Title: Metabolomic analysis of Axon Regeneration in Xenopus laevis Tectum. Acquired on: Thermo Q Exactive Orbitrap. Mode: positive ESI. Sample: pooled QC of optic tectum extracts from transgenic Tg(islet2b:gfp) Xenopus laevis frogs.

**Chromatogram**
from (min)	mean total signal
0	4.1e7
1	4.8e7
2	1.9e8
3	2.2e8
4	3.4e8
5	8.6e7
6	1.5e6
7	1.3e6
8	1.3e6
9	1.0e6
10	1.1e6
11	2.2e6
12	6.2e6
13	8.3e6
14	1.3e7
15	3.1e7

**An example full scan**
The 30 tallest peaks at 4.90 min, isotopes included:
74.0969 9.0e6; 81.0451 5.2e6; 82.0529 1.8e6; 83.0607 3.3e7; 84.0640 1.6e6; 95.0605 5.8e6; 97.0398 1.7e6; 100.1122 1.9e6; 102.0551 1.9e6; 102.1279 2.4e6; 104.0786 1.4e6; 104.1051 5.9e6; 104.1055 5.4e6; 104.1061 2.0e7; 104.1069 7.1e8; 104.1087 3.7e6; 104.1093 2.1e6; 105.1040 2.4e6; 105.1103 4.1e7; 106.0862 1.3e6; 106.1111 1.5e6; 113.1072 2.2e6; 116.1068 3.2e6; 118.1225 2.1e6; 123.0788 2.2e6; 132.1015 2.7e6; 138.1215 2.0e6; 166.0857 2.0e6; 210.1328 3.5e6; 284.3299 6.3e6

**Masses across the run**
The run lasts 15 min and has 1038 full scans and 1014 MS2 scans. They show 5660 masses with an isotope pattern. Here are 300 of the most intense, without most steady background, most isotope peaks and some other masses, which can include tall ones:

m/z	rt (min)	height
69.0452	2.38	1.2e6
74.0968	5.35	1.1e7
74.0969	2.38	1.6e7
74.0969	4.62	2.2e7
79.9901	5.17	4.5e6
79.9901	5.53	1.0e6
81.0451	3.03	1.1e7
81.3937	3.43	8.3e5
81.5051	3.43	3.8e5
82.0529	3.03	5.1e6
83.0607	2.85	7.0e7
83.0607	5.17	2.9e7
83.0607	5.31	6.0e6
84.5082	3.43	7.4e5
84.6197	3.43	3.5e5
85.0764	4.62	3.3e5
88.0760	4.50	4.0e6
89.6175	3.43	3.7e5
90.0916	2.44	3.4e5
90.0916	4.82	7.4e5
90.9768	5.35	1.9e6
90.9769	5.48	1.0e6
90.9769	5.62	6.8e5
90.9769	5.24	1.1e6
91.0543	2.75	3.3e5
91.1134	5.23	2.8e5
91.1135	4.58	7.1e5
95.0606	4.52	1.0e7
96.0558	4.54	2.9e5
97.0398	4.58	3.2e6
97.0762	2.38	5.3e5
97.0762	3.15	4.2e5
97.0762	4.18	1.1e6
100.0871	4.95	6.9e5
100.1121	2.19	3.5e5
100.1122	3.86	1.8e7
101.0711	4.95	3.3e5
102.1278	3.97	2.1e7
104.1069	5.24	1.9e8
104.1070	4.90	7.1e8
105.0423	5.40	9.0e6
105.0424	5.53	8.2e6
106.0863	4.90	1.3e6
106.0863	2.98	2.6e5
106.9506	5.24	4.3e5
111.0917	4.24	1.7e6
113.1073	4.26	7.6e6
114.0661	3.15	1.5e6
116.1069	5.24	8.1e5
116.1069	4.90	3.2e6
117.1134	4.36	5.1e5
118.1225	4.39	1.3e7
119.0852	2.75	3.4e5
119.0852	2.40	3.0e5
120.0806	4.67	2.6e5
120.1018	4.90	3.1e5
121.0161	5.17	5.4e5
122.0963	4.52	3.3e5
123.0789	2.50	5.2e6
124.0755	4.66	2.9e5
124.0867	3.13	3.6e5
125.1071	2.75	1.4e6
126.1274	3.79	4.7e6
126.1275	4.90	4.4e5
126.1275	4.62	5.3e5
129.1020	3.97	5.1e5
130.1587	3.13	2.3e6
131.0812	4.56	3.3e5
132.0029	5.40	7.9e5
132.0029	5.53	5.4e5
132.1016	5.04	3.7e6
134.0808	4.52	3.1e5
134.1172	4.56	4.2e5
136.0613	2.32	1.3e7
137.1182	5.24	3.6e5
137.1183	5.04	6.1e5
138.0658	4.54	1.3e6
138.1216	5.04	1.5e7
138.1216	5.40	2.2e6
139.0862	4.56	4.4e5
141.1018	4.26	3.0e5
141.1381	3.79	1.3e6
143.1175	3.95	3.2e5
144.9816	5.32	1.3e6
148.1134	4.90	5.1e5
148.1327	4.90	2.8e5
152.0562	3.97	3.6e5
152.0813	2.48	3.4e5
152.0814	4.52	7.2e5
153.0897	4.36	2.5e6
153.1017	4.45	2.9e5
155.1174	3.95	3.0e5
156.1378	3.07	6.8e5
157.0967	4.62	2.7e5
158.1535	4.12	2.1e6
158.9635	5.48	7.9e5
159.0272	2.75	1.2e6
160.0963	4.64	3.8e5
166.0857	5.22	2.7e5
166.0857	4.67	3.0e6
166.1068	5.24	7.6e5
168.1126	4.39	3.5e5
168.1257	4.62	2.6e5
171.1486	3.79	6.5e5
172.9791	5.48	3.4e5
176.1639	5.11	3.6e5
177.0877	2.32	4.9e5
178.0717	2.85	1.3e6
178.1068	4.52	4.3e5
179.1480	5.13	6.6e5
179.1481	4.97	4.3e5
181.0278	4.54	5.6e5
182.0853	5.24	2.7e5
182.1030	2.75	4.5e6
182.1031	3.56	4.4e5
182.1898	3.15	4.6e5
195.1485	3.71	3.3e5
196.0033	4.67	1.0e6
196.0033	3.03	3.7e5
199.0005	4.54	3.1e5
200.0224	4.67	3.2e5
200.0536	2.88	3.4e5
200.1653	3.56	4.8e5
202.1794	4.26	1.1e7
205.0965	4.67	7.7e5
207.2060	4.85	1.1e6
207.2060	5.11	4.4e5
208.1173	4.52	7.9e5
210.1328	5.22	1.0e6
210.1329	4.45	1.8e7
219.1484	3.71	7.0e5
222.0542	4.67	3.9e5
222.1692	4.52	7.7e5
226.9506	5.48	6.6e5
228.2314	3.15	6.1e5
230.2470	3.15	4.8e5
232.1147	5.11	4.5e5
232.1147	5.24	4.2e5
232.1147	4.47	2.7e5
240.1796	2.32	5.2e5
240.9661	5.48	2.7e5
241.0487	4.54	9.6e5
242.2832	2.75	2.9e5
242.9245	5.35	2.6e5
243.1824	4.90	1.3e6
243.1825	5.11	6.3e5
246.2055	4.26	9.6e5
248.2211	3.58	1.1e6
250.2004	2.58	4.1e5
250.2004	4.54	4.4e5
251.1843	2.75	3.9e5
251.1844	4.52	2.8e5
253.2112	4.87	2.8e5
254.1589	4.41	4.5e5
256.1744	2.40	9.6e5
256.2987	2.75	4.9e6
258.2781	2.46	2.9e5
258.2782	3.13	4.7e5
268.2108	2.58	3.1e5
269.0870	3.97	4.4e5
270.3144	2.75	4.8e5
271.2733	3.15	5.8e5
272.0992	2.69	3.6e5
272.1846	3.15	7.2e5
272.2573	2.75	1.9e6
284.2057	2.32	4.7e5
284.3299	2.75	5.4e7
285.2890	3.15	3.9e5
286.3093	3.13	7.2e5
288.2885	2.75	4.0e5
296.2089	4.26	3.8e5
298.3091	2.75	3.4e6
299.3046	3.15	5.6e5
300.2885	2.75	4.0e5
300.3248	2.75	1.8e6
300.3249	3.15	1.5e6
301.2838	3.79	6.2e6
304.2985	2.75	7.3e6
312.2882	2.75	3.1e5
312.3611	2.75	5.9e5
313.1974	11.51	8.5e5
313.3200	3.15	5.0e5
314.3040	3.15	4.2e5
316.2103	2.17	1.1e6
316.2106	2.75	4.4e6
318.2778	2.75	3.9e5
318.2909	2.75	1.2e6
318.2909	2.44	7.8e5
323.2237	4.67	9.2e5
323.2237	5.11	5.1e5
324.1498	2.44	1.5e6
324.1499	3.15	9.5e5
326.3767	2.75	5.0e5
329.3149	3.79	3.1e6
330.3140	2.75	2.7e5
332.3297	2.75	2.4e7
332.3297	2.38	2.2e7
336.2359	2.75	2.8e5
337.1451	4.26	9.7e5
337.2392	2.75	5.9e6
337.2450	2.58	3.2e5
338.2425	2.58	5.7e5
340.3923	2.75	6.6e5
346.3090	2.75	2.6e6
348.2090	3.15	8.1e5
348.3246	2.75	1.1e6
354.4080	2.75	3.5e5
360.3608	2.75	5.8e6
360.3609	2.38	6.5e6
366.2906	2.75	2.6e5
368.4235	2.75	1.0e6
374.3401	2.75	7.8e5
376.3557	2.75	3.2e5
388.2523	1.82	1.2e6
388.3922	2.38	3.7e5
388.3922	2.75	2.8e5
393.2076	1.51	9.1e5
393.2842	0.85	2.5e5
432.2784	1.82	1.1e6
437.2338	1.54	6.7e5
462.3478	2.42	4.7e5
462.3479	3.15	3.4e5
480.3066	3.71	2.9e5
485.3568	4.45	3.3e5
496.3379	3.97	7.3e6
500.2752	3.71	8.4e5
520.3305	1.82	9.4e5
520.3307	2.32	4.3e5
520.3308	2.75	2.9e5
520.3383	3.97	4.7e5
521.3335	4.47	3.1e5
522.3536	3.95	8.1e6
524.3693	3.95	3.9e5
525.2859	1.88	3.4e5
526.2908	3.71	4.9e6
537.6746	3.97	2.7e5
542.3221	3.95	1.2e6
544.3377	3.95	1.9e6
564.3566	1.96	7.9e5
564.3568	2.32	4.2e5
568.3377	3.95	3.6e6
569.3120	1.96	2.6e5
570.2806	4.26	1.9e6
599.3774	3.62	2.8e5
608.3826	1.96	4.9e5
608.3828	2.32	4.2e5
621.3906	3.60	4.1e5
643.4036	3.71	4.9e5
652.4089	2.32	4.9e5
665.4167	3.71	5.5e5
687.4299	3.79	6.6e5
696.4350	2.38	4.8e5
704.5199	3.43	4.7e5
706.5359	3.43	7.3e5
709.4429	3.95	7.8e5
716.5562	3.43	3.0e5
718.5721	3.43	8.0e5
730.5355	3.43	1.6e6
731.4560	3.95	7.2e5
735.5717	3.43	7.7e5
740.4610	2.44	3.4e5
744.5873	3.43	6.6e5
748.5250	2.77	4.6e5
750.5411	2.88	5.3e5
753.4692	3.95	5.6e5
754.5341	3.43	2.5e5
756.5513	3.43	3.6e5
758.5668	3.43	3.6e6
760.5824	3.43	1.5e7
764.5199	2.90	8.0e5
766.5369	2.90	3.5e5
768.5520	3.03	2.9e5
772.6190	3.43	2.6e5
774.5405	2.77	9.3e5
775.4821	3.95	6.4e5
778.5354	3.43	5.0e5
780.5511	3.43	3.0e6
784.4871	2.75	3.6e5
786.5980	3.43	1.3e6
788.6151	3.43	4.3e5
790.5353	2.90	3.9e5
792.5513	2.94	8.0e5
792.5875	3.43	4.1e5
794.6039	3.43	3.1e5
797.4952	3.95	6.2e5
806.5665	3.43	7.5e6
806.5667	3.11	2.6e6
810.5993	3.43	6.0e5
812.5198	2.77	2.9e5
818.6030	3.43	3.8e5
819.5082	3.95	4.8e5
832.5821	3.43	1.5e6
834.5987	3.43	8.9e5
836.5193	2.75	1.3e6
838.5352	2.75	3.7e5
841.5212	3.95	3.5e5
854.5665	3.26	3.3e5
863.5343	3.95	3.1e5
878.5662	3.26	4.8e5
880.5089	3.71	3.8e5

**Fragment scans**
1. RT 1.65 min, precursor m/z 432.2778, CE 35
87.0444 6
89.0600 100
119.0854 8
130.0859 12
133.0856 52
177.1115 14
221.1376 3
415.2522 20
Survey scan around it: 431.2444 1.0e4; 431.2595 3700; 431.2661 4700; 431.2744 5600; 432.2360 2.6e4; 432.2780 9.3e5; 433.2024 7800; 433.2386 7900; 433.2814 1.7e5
[M+NH4]+ of C18H38O10, probably Nonaethylene glycol, OCCOCCOCCOCCOCCOCCOCCOCCOCCO. Class: Organooxygen compounds.
Peak assignments:
177.1115 = C8H17O4+ (*CCOCCOCCOCCO)
133.0856 = C6H13O3+ (*CCOCCOCCO)
119.0854 = C9H11+
89.0600 = C4H9O2+ (*CCOCCO)
87.0444 = C4H7O2+
Candidates for C18H38O10 [M+NH4]+, with the chance of each:
Nonaethylene glycol, OCCOCCOCCOCCOCCOCCOCCOCCOCCO: 0.76
none of these: 0.24

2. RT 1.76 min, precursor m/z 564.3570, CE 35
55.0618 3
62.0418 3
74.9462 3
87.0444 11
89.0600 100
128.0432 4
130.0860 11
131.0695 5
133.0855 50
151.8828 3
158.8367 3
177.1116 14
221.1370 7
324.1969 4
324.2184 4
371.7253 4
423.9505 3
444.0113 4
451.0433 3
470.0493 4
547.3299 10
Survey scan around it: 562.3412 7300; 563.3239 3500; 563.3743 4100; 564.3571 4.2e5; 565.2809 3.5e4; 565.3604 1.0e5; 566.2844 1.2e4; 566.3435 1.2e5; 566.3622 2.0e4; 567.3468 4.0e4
Best structure, with high confidence: dodecaethylene glycol, OCCOCCOCCOCCOCCOCCOCCOCCOCCOCCOCCOCCO (C24H50O13, [M+NH4]+). Class: Organooxygen compounds.
Peak assignments:
177.1116 = C8H17O4+ (*CCOCCOCCOCCO)
133.0855 = C6H13O3+ (*CCOCCOCCO)
131.0695 = C6H11O3+
89.0600 = C4H9O2+ (*CCOCCO)
87.0444 = C4H7O2+
Candidates for C24H50O13 [M+NH4]+, with the chance of each:
dodecaethylene glycol, OCCOCCOCCOCCOCCOCCOCCOCCOCCOCCOCCOCCO: 0.94
none of these: 0.06

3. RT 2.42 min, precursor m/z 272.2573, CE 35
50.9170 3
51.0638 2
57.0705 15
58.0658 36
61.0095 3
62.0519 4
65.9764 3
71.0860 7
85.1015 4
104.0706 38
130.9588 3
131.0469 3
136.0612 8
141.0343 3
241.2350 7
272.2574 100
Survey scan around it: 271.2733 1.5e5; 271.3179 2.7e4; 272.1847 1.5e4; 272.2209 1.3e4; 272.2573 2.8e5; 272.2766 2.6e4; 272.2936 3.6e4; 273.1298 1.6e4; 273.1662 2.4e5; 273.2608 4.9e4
[M+H]+ of C16H33NO2; probably 2-(Dodecyldimethylammonio)acetate, CCCCCCCCCCCC[N+](C)(C)CC(=O)[O-] or a near isomer. Class: Carboxylic acids and derivatives.
Peak assignments:
272.2574 = C16H34NO2+ (precursor)
104.0706 = C4H10NO2+ (loss of C12H24)
85.1015 = C6H13+ (loss of C10H21NO2)
71.0860 = C5H11+
58.0658 = C3H8N+
57.0705 = C4H9+

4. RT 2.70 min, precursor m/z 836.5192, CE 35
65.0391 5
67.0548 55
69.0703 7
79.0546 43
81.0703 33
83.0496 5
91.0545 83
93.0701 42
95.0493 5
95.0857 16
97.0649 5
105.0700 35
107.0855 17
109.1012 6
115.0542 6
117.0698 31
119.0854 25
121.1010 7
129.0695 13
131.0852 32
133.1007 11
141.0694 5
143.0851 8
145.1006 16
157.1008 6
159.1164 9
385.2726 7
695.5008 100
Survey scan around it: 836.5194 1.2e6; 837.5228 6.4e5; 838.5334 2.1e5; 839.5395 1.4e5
[M+H]+ of PE 44:12, C49H74NO8P (rule-based lipid annotation).
Peak assignments:
385.2726 = C25H37O3+
159.1164 = C12H15+
157.1008 = C12H13+
145.1006 = C11H13+
143.0851 = C11H11+
141.0694 = C11H9+
133.1007 = C10H13+
131.0852 = C10H11+
129.0695 = C10H9+
121.1010 = C9H13+
119.0854 = C9H11+
117.0698 = C9H9+
115.0542 = C9H7+
109.1012 = C8H13+
107.0855 = C8H11+
105.0700 = C8H9+
97.0649 = C6H9O+
95.0857 = C7H11+
95.0493 = C6H7O+
93.0701 = C7H9+
91.0545 = C7H7+
83.0496 = C5H7O+
81.0703 = C6H9+
79.0546 = C6H7+
69.0703 = C5H9+
67.0548 = C5H7+
65.0391 = C5H5+

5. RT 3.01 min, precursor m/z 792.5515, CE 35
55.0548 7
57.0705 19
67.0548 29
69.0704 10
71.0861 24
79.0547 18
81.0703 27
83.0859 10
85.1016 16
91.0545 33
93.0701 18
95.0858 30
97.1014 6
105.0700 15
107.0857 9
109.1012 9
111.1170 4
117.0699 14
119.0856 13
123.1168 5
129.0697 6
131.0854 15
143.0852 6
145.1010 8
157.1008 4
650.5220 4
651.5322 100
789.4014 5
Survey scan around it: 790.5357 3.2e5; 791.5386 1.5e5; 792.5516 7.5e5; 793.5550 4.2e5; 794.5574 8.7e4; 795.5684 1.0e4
phosphatidylethanolamine; PE 40:6; C45H78NO8P; [M+H]+.
Peak assignments:
145.1010 = C11H13+
143.0852 = C11H11+
131.0854 = C10H11+
129.0697 = C10H9+
123.1168 = C9H15+
119.0856 = C9H11+
117.0699 = C9H9+
109.1012 = C8H13+
107.0857 = C8H11+
105.0700 = C8H9+
97.1014 = C7H13+
95.0858 = C7H11+
93.0701 = C7H9+
91.0545 = C7H7+
85.1016 = C6H13+
83.0859 = C6H11+
81.0703 = C6H9+
79.0547 = C6H7+
71.0861 = C5H11+
69.0704 = C5H9+
67.0548 = C5H7+
57.0705 = C4H9+
55.0548 = C4H7+

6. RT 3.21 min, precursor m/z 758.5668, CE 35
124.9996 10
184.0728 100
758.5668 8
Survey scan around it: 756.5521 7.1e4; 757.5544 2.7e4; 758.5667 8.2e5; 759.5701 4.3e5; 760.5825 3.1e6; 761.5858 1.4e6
[M+H]+ of PC 34:2, C42H80NO8P.
Peak assignments:
758.5668 = C42H81NO8P+ (precursor)
184.0728 = C5H15NO4P+
124.9996 = C2H6O4P+

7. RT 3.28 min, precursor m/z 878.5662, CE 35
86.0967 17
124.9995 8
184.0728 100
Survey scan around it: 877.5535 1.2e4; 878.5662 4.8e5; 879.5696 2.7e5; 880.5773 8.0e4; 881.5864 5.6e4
Level 3: PC 44:12 | C52H80NO8P | [M+H]+.
Peak assignments:
184.0728 = C5H15NO4P+
124.9995 = C2H6O4P+
86.0967 = C5H12N+

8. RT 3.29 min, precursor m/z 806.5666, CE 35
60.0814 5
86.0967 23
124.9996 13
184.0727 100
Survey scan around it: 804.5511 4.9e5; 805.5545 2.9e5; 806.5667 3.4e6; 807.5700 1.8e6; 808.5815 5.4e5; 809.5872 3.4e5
Fragments are those of a phosphatidylcholine. Mass fits PC 38:6, C46H80NO8P, as [M+H]+. Only the total of carbons and double bonds is known.
Peak assignments:
184.0727 = C5H15NO4P+
124.9996 = C2H6O4P+
86.0967 = C5H12N+
60.0814 = C3H10N+

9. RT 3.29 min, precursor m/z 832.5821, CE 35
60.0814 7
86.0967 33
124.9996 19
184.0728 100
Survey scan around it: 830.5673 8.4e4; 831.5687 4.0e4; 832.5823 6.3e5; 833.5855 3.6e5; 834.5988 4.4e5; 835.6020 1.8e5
Lipid: PC 40:7 (C48H82NO8P, [M+H]+). Only the total of carbons and double bonds is known.
Peak assignments:
184.0728 = C5H15NO4P+
124.9996 = C2H6O4P+
86.0967 = C5H12N+
60.0814 = C3H10N+

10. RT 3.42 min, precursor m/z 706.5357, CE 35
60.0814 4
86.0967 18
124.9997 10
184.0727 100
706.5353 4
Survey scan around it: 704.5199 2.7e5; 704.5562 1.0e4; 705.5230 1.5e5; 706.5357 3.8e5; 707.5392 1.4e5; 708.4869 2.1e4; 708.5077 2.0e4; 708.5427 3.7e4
Fragments are those of a phosphatidylcholine. Mass fits PC 30:0, C38H76NO8P, as [M+H]+. Sum composition; the individual chains are not resolved.
Peak assignments:
706.5353 = C38H77NO8P+ (precursor)
184.0727 = C5H15NO4P+
124.9997 = C2H6O4P+
86.0967 = C5H12N+
60.0814 = C3H10N+

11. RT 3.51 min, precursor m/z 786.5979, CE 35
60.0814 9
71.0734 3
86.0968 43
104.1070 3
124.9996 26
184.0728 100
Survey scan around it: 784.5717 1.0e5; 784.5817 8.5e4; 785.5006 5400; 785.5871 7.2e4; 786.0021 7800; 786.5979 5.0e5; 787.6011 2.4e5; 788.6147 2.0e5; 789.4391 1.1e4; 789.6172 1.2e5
Lipid: PC 36:2 (C44H84NO8P, [M+H]+). Only the total of carbons and double bonds is known.
Peak assignments:
184.0728 = C5H15NO4P+
124.9996 = C2H6O4P+
86.0968 = C5H12N+
60.0814 = C3H10N+

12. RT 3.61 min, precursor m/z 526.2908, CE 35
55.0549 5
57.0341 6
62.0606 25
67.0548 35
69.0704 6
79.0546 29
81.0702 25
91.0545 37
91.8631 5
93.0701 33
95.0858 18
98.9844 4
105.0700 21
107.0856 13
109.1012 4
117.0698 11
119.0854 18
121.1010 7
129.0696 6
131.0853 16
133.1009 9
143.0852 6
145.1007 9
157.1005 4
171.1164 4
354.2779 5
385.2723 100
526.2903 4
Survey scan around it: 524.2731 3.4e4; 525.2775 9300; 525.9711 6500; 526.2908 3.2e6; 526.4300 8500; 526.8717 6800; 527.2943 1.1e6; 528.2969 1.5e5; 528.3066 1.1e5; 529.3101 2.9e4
Fragments are those of a lysophosphatidylethanolamine. Mass fits LPE 22:6, C27H44NO7P, as [M+H]+.
Peak assignments:
526.2903 = C27H45NO7P+ (precursor)
385.2723 = C25H37O3+ (loss of C2H8NO4P)
354.2779 = C24H36NO+ (loss of C3H9O6P)
157.1005 = C12H13+
145.1007 = C11H13+
143.0852 = C11H11+
133.1009 = C10H13+
131.0853 = C10H11+
129.0696 = C10H9+
121.1010 = C9H13+
119.0854 = C9H11+
117.0698 = C9H9+
109.1012 = C8H13+
107.0856 = C8H11+
105.0700 = C8H9+
98.9844 = H4O4P+
95.0858 = C7H11+
93.0701 = C7H9+
91.0545 = C7H7+
81.0702 = C6H9+
79.0546 = C6H7+
69.0704 = C5H9+
67.0548 = C5H7+
62.0606 = C2H8NO+
57.0341 = C3H5O+
55.0549 = C4H7+

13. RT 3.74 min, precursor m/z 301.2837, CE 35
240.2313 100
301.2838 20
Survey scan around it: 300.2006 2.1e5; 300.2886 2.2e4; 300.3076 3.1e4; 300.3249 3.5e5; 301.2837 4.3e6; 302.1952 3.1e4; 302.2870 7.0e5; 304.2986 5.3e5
[M+H]+ of C17H36N2O2; probably lauramidopropyl dimethylamine oxide, CCCCCCCCCCCC(=O)NCCC[N+](C)(C)[O-] or a near isomer. Class: Fatty Acyls.
Peak assignments:
301.2838 = C17H37N2O2+ (precursor)
240.2313 = C15H30NO+ (loss of C2H7NO)

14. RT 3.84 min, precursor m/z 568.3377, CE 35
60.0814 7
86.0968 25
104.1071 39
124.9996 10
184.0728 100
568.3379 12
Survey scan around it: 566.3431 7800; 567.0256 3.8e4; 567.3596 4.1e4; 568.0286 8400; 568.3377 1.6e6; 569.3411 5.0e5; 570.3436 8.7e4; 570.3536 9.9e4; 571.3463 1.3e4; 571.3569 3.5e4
lysophosphatidylcholine; LPC 22:6; C30H50NO7P; [M+H]+.
Peak assignments:
568.3379 = C30H51NO7P+ (precursor)
184.0728 = C5H15NO4P+
124.9996 = C2H6O4P+
104.1071 = C5H14NO+
86.0968 = C5H12N+
60.0814 = C3H10N+

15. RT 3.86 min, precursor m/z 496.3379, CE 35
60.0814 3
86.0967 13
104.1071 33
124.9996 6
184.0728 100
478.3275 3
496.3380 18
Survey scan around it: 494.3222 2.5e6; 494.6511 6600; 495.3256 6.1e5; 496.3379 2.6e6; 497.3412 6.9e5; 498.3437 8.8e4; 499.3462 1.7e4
lysophosphatidylcholine; LPC 16:0; C24H50NO7P; [M+H]+.
Peak assignments:
496.3380 = C24H51NO7P+ (precursor)
184.0728 = C5H15NO4P+
124.9996 = C2H6O4P+
104.1071 = C5H14NO+
86.0967 = C5H12N+

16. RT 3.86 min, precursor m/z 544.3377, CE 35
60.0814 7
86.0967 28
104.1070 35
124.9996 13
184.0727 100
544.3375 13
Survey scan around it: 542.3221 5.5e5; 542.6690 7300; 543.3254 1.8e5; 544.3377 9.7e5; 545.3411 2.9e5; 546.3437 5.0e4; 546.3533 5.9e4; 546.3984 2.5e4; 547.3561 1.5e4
Tentatively the lipid LPC 20:4 (C28H50NO7P, [M+H]+).
Peak assignments:
544.3375 = C28H51NO7P+ (precursor)
184.0727 = C5H15NO4P+
124.9996 = C2H6O4P+
104.1070 = C5H14NO+
86.0967 = C5H12N+
60.0814 = C3H10N+

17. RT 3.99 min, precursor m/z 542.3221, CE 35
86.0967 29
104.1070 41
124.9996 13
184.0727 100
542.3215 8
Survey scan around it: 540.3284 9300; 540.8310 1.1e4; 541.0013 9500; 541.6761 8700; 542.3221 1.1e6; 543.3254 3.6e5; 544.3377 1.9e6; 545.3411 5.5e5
Fragments are those of a lysophosphatidylcholine. Mass fits LPC 20:5, C28H48NO7P, as [M+H]+.
Peak assignments:
542.3215 = C28H49NO7P+ (precursor)
184.0727 = C5H15NO4P+
124.9996 = C2H6O4P+
104.1070 = C5H14NO+
86.0967 = C5H12N+

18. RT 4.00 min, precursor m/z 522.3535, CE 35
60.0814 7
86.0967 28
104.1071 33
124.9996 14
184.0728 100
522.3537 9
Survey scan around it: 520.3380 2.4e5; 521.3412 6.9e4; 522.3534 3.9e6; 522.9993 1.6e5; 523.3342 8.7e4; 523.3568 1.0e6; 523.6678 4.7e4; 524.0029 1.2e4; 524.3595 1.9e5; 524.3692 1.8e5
Fragments are those of a lysophosphatidylcholine. Mass fits LPC 18:1, C26H52NO7P, as [M+H]+.
Peak assignments:
522.3537 = C26H53NO7P+ (precursor)
184.0728 = C5H15NO4P+
124.9996 = C2H6O4P+
104.1071 = C5H14NO+
86.0967 = C5H12N+
60.0814 = C3H10N+

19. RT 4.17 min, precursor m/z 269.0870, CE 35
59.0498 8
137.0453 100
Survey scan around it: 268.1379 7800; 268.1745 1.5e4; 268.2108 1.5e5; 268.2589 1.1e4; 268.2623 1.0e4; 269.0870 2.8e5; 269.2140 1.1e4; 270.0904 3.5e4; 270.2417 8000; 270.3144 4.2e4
[M+H]+ of C10H12N4O5; best candidate, uncertain: Inosine, O=c1nc[nH]c2c1ncn2C1OC(CO)C(O)C1O. Class: Purine nucleosides.
Peak assignments:
137.0453 = C5H5N4O+ (loss of C5H8O4)
59.0498 = C3H7O+
Candidates for C10H12N4O5 [M+H]+, with the chance of each:
Inosine, O=c1nc[nH]c2c1ncn2C1OC(CO)C(O)C1O: 0.62
Allopurinol riboside, OCC1OC(n2ncc3c(O)ncnc32)C(O)C1O: 0.14
none of these: 0.24

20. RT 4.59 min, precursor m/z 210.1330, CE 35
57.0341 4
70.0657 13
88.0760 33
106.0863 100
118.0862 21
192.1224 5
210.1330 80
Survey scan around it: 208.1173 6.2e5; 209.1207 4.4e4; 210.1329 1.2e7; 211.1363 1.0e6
[M+H]+ of C8H19NO5, probably bis-tris, OCCN(CCO)C(CO)(CO)CO. Class: Organonitrogen compounds.
Peak assignments:
210.1330 = C8H20NO5+ (precursor)
192.1224 = C8H18NO4+ (loss of H2O)
118.0862 = C5H12NO2+ (loss of C3H8O3)
106.0863 = C4H12NO2+ (*N(CCO)CCO)
88.0760 = C4H10NO+ (loss of C4H10O4)
70.0657 = C4H8N+
Candidates for C8H19NO5 [M+H]+, with the chance of each:
bis-tris, OCCN(CCO)C(CO)(CO)CO: 0.87
none of these: 0.13

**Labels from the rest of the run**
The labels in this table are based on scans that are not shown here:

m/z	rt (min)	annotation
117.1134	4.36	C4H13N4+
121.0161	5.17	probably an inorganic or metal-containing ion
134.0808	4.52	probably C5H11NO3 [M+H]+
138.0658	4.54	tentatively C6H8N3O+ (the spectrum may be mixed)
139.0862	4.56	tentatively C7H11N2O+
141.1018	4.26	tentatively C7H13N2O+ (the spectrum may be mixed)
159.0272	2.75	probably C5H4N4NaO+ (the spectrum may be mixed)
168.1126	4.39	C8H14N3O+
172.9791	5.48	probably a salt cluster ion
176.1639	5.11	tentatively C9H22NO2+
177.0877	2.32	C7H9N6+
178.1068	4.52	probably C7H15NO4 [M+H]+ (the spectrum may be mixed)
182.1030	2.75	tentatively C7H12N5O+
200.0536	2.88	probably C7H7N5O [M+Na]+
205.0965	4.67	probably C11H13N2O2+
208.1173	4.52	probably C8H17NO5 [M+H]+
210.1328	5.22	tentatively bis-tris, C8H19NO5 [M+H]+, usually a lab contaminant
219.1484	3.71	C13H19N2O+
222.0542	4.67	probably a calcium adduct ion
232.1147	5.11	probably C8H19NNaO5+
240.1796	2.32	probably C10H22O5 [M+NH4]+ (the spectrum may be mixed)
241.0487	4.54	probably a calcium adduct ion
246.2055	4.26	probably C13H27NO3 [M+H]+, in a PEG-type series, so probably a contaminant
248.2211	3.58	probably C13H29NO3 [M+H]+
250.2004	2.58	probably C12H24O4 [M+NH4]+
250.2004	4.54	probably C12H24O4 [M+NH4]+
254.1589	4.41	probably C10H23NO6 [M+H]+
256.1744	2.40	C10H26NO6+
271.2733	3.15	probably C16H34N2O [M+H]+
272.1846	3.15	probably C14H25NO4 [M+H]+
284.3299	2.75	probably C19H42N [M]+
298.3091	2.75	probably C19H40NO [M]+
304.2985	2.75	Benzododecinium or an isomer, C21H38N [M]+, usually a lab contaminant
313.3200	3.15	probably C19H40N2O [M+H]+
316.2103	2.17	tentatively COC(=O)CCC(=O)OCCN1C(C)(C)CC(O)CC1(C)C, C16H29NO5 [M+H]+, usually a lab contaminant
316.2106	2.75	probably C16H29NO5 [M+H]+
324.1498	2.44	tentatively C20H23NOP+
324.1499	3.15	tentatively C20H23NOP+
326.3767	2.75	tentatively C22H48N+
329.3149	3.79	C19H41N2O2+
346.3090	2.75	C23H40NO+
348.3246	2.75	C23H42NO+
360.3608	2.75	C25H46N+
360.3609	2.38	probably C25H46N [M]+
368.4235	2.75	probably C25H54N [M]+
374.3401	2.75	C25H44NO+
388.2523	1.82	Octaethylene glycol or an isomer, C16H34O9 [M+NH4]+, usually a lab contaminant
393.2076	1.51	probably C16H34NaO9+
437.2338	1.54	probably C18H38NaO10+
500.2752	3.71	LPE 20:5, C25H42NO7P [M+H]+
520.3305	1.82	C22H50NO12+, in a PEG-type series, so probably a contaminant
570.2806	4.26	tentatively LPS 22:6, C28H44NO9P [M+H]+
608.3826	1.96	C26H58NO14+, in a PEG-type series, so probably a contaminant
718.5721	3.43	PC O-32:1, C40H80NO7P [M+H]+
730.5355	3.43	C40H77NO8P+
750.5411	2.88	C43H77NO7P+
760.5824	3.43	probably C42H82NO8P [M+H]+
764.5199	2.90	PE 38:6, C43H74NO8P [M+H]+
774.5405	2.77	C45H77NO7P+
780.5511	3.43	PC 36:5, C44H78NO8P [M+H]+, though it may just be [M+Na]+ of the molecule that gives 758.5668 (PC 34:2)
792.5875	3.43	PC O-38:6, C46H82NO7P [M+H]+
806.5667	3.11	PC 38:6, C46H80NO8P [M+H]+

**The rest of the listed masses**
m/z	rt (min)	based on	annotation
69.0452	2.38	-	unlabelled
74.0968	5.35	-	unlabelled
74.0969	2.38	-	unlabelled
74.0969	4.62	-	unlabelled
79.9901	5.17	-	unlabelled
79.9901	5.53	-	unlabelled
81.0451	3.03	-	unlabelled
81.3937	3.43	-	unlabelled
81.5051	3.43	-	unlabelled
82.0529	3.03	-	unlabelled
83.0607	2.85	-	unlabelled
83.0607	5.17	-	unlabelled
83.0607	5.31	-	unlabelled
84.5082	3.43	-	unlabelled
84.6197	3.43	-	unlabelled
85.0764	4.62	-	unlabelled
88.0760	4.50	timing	probably an in-source fragment of the molecule that gives 210.1329 (likely bis-tris), usually a lab contaminant
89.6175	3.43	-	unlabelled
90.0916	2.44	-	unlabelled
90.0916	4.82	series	likely a PEG-type polymer or detergent, in a series with steps of C2H4O
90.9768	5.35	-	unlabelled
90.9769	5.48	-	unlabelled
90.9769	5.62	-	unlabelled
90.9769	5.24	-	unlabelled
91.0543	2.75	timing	probably an in-source fragment of the molecule that gives 836.5193 (PE 44:12)
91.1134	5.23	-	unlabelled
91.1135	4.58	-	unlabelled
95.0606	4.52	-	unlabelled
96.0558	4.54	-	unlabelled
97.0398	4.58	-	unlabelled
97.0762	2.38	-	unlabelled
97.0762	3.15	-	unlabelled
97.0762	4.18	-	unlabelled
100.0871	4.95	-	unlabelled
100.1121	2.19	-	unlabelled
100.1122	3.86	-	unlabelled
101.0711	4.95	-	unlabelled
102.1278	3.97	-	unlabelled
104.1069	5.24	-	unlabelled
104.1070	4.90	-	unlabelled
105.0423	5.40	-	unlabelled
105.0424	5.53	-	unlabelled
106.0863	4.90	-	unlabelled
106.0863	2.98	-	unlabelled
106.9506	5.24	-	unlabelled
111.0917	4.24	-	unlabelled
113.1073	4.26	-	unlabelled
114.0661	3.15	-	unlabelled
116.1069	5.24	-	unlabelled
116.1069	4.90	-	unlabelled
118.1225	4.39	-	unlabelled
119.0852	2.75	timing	probably an in-source fragment of the molecule that gives 836.5193 (PE 44:12)
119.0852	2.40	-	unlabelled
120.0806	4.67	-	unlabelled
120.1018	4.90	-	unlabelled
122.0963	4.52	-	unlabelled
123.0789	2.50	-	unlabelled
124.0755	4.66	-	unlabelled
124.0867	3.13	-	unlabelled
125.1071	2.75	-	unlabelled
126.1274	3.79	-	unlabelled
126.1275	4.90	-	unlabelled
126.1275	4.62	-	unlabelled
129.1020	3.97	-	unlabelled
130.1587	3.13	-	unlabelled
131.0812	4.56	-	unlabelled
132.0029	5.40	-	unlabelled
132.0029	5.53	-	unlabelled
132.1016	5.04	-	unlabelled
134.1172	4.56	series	likely a PEG-type polymer or detergent, in a series with steps of C2H4O
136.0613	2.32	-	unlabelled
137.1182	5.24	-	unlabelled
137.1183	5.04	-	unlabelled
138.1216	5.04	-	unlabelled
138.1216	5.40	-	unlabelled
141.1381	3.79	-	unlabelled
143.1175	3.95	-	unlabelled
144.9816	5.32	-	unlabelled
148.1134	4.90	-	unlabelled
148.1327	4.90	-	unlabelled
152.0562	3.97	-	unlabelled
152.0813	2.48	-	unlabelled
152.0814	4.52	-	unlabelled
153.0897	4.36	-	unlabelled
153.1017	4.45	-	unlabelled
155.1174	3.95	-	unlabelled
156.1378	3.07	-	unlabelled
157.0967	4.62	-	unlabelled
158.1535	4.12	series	likely a PEG-type polymer or detergent, in a series with steps of C2H4O
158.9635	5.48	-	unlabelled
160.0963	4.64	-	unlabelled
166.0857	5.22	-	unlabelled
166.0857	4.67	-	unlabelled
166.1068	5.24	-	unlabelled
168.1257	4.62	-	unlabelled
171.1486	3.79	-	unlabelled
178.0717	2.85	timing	probably [M+H]+ of the molecule that gives 200.0536 (C7H7N5O)
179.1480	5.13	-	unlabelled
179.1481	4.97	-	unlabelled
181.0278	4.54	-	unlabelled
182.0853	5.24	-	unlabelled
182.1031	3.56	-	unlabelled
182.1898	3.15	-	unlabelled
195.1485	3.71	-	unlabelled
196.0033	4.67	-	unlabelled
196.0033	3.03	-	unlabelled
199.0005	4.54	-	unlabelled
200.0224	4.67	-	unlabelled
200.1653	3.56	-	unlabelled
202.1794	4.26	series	likely a PEG-type polymer or detergent, in a series with steps of C2H4O
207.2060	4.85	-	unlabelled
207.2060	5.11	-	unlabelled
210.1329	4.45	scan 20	likely bis-tris, C8H19NO5 [M+H]+, usually a lab contaminant
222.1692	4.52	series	likely a PEG-type polymer or detergent, in a series with steps of C2H4O
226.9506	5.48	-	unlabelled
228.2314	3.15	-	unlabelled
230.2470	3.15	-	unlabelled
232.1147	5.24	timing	probably [M+Na]+ of the molecule that gives 210.1328 (tentatively bis-tris), usually a lab contaminant
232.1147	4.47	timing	probably [M+Na]+ of the molecule that gives 210.1329 (likely bis-tris), usually a lab contaminant
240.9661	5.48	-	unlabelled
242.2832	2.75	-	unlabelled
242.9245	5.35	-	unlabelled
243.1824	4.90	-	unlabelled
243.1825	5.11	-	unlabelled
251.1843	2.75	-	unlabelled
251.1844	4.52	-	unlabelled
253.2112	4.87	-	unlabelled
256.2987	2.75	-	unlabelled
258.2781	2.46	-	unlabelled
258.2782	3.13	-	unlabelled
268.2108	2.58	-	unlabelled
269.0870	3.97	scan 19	tentatively Inosine, C10H12N4O5 [M+H]+
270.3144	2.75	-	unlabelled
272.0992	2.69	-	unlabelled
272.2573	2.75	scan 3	likely 2-(Dodecyldimethylammonio)acetate or an isomer, C16H33NO2 [M+H]+, usually a lab contaminant
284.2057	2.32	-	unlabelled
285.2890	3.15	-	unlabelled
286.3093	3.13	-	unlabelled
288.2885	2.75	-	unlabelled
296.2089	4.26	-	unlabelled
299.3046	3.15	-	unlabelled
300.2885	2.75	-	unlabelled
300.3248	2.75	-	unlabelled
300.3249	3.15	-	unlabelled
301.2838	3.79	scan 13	likely lauramidopropyl dimethylamine oxide or an isomer, C17H36N2O2 [M+H]+, usually a lab contaminant
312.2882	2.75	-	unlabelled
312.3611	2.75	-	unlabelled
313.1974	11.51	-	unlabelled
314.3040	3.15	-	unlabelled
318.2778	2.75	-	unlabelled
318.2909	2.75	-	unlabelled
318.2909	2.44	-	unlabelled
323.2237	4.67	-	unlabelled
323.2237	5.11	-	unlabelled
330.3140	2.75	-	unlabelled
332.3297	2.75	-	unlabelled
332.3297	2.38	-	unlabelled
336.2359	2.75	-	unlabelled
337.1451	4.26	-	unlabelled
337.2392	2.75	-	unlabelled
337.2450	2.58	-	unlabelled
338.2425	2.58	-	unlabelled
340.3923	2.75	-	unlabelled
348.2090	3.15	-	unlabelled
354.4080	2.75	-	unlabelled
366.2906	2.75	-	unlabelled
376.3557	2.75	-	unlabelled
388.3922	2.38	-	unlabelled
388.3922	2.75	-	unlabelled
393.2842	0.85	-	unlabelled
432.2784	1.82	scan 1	likely Nonaethylene glycol, C18H38O10 [M+NH4]+, usually a lab contaminant
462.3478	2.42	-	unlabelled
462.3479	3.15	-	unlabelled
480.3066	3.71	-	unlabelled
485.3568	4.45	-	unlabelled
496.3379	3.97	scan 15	LPC 16:0, C24H50NO7P [M+H]+
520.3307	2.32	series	likely a PEG-type polymer or detergent, in a series with steps of C2H4O
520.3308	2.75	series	likely a PEG-type polymer or detergent, in a series with steps of C2H4O
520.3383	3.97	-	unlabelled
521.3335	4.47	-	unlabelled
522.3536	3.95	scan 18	LPC 18:1, C26H52NO7P [M+H]+
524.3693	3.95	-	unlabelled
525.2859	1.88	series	likely a PEG-type polymer or detergent, in a series with steps of C2H4O
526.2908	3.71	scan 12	LPE 22:6, C27H44NO7P [M+H]+
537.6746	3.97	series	likely a PEG-type polymer or detergent, in a series with steps of C2H4O
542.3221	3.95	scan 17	LPC 20:5, C28H48NO7P [M+H]+
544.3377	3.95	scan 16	tentatively LPC 20:4, C28H50NO7P [M+H]+
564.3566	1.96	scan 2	dodecaethylene glycol, C24H50O13 [M+NH4]+, usually a lab contaminant
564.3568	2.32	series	likely a PEG-type polymer or detergent, in a series with steps of C2H4O
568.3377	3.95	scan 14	LPC 22:6, C30H50NO7P [M+H]+
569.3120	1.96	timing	probably [M+Na]+ of the molecule that gives 564.3566 (dodecaethylene glycol), usually a lab contaminant
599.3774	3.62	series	likely a PEG-type polymer or detergent, in a series with steps of C2H4O
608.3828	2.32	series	likely a PEG-type polymer or detergent, in a series with steps of C2H4O
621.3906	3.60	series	likely a PEG-type polymer or detergent, in a series with steps of C2H4O
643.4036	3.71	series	likely a PEG-type polymer or detergent, in a series with steps of C2H4O
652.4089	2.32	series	likely a PEG-type polymer or detergent, in a series with steps of C2H4O
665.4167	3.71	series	likely a PEG-type polymer or detergent, in a series with steps of C2H4O
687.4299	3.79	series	likely a PEG-type polymer or detergent, in a series with steps of C2H4O
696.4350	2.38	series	likely a PEG-type polymer or detergent, in a series with steps of C2H4O
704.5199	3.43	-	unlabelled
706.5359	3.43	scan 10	PC 30:0, C38H76NO8P [M+H]+
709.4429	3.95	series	likely a PEG-type polymer or detergent, in a series with steps of C2H4O
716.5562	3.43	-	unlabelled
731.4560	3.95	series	likely a PEG-type polymer or detergent, in a series with steps of C2H4O
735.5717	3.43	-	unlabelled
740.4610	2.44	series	likely a PEG-type polymer or detergent, in a series with steps of C2H4O
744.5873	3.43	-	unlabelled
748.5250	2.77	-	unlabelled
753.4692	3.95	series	likely a PEG-type polymer or detergent, in a series with steps of C2H4O
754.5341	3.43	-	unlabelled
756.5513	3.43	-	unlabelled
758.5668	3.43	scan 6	PC 34:2, C42H80NO8P [M+H]+
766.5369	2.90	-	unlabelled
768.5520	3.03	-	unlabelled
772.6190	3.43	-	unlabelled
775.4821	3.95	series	likely a PEG-type polymer or detergent, in a series with steps of C2H4O
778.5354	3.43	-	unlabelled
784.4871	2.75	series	likely a PEG-type polymer or detergent, in a series with steps of C2H4O
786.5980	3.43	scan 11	PC 36:2, C44H84NO8P [M+H]+
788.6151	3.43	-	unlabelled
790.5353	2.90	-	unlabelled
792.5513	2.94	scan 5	PE 40:6, C45H78NO8P [M+H]+
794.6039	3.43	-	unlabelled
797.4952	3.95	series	likely a PEG-type polymer or detergent, in a series with steps of C2H4O
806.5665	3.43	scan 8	PC 38:6, C46H80NO8P [M+H]+
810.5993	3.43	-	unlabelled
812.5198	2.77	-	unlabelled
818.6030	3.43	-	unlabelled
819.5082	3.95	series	likely a PEG-type polymer or detergent, in a series with steps of C2H4O
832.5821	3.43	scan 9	PC 40:7, C48H82NO8P [M+H]+
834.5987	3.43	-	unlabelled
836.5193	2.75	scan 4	PE 44:12, C49H74NO8P [M+H]+
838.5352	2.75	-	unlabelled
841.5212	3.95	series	likely a PEG-type polymer or detergent, in a series with steps of C2H4O
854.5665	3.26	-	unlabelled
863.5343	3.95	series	likely a PEG-type polymer or detergent, in a series with steps of C2H4O
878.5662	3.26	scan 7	PC 44:12, C52H80NO8P [M+H]+
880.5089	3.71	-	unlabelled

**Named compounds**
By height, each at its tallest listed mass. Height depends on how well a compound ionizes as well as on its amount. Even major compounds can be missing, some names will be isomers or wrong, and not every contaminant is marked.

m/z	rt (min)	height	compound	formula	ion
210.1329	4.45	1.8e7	likely bis-tris, usually a lab contaminant	C8H19NO5	[M+H]+
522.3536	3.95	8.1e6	LPC 18:1	C26H52NO7P	[M+H]+
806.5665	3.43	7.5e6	PC 38:6	C46H80NO8P	[M+H]+
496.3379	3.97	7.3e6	LPC 16:0	C24H50NO7P	[M+H]+
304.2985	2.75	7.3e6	Benzododecinium or an isomer, usually a lab contaminant	C21H38N	[M]+
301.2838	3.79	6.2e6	likely lauramidopropyl dimethylamine oxide or an isomer, usually a lab contaminant	C17H36N2O2	[M+H]+
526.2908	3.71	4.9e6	LPE 22:6	C27H44NO7P	[M+H]+
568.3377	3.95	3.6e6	LPC 22:6	C30H50NO7P	[M+H]+
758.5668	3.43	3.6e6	PC 34:2	C42H80NO8P	[M+H]+
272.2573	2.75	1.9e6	likely 2-(Dodecyldimethylammonio)acetate or an isomer, usually a lab contaminant	C16H33NO2	[M+H]+
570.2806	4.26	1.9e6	tentatively LPS 22:6	C28H44NO9P	[M+H]+
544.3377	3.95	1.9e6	tentatively LPC 20:4	C28H50NO7P	[M+H]+
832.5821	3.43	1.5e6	PC 40:7	C48H82NO8P	[M+H]+
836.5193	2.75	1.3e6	PE 44:12	C49H74NO8P	[M+H]+
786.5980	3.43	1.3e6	PC 36:2	C44H84NO8P	[M+H]+
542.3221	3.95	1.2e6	LPC 20:5	C28H48NO7P	[M+H]+
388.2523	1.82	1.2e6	Octaethylene glycol or an isomer, usually a lab contaminant	C16H34O9	[M+NH4]+
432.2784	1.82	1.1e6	likely Nonaethylene glycol, usually a lab contaminant	C18H38O10	[M+NH4]+
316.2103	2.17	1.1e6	tentatively COC(=O)CCC(=O)OCCN1C(C)(C)CC(O)CC1(C)C, usually a lab contaminant	C16H29NO5	[M+H]+
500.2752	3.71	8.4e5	LPE 20:5	C25H42NO7P	[M+H]+
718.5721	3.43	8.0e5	PC O-32:1	C40H80NO7P	[M+H]+
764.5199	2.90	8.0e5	PE 38:6	C43H74NO8P	[M+H]+
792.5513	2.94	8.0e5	PE 40:6	C45H78NO8P	[M+H]+
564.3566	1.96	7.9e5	dodecaethylene glycol, usually a lab contaminant	C24H50O13	[M+NH4]+
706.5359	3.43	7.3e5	PC 30:0	C38H76NO8P	[M+H]+
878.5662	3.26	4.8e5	PC 44:12	C52H80NO8P	[M+H]+
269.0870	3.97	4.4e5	tentatively Inosine	C10H12N4O5	[M+H]+
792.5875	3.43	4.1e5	PC O-38:6	C46H82NO7P	[M+H]+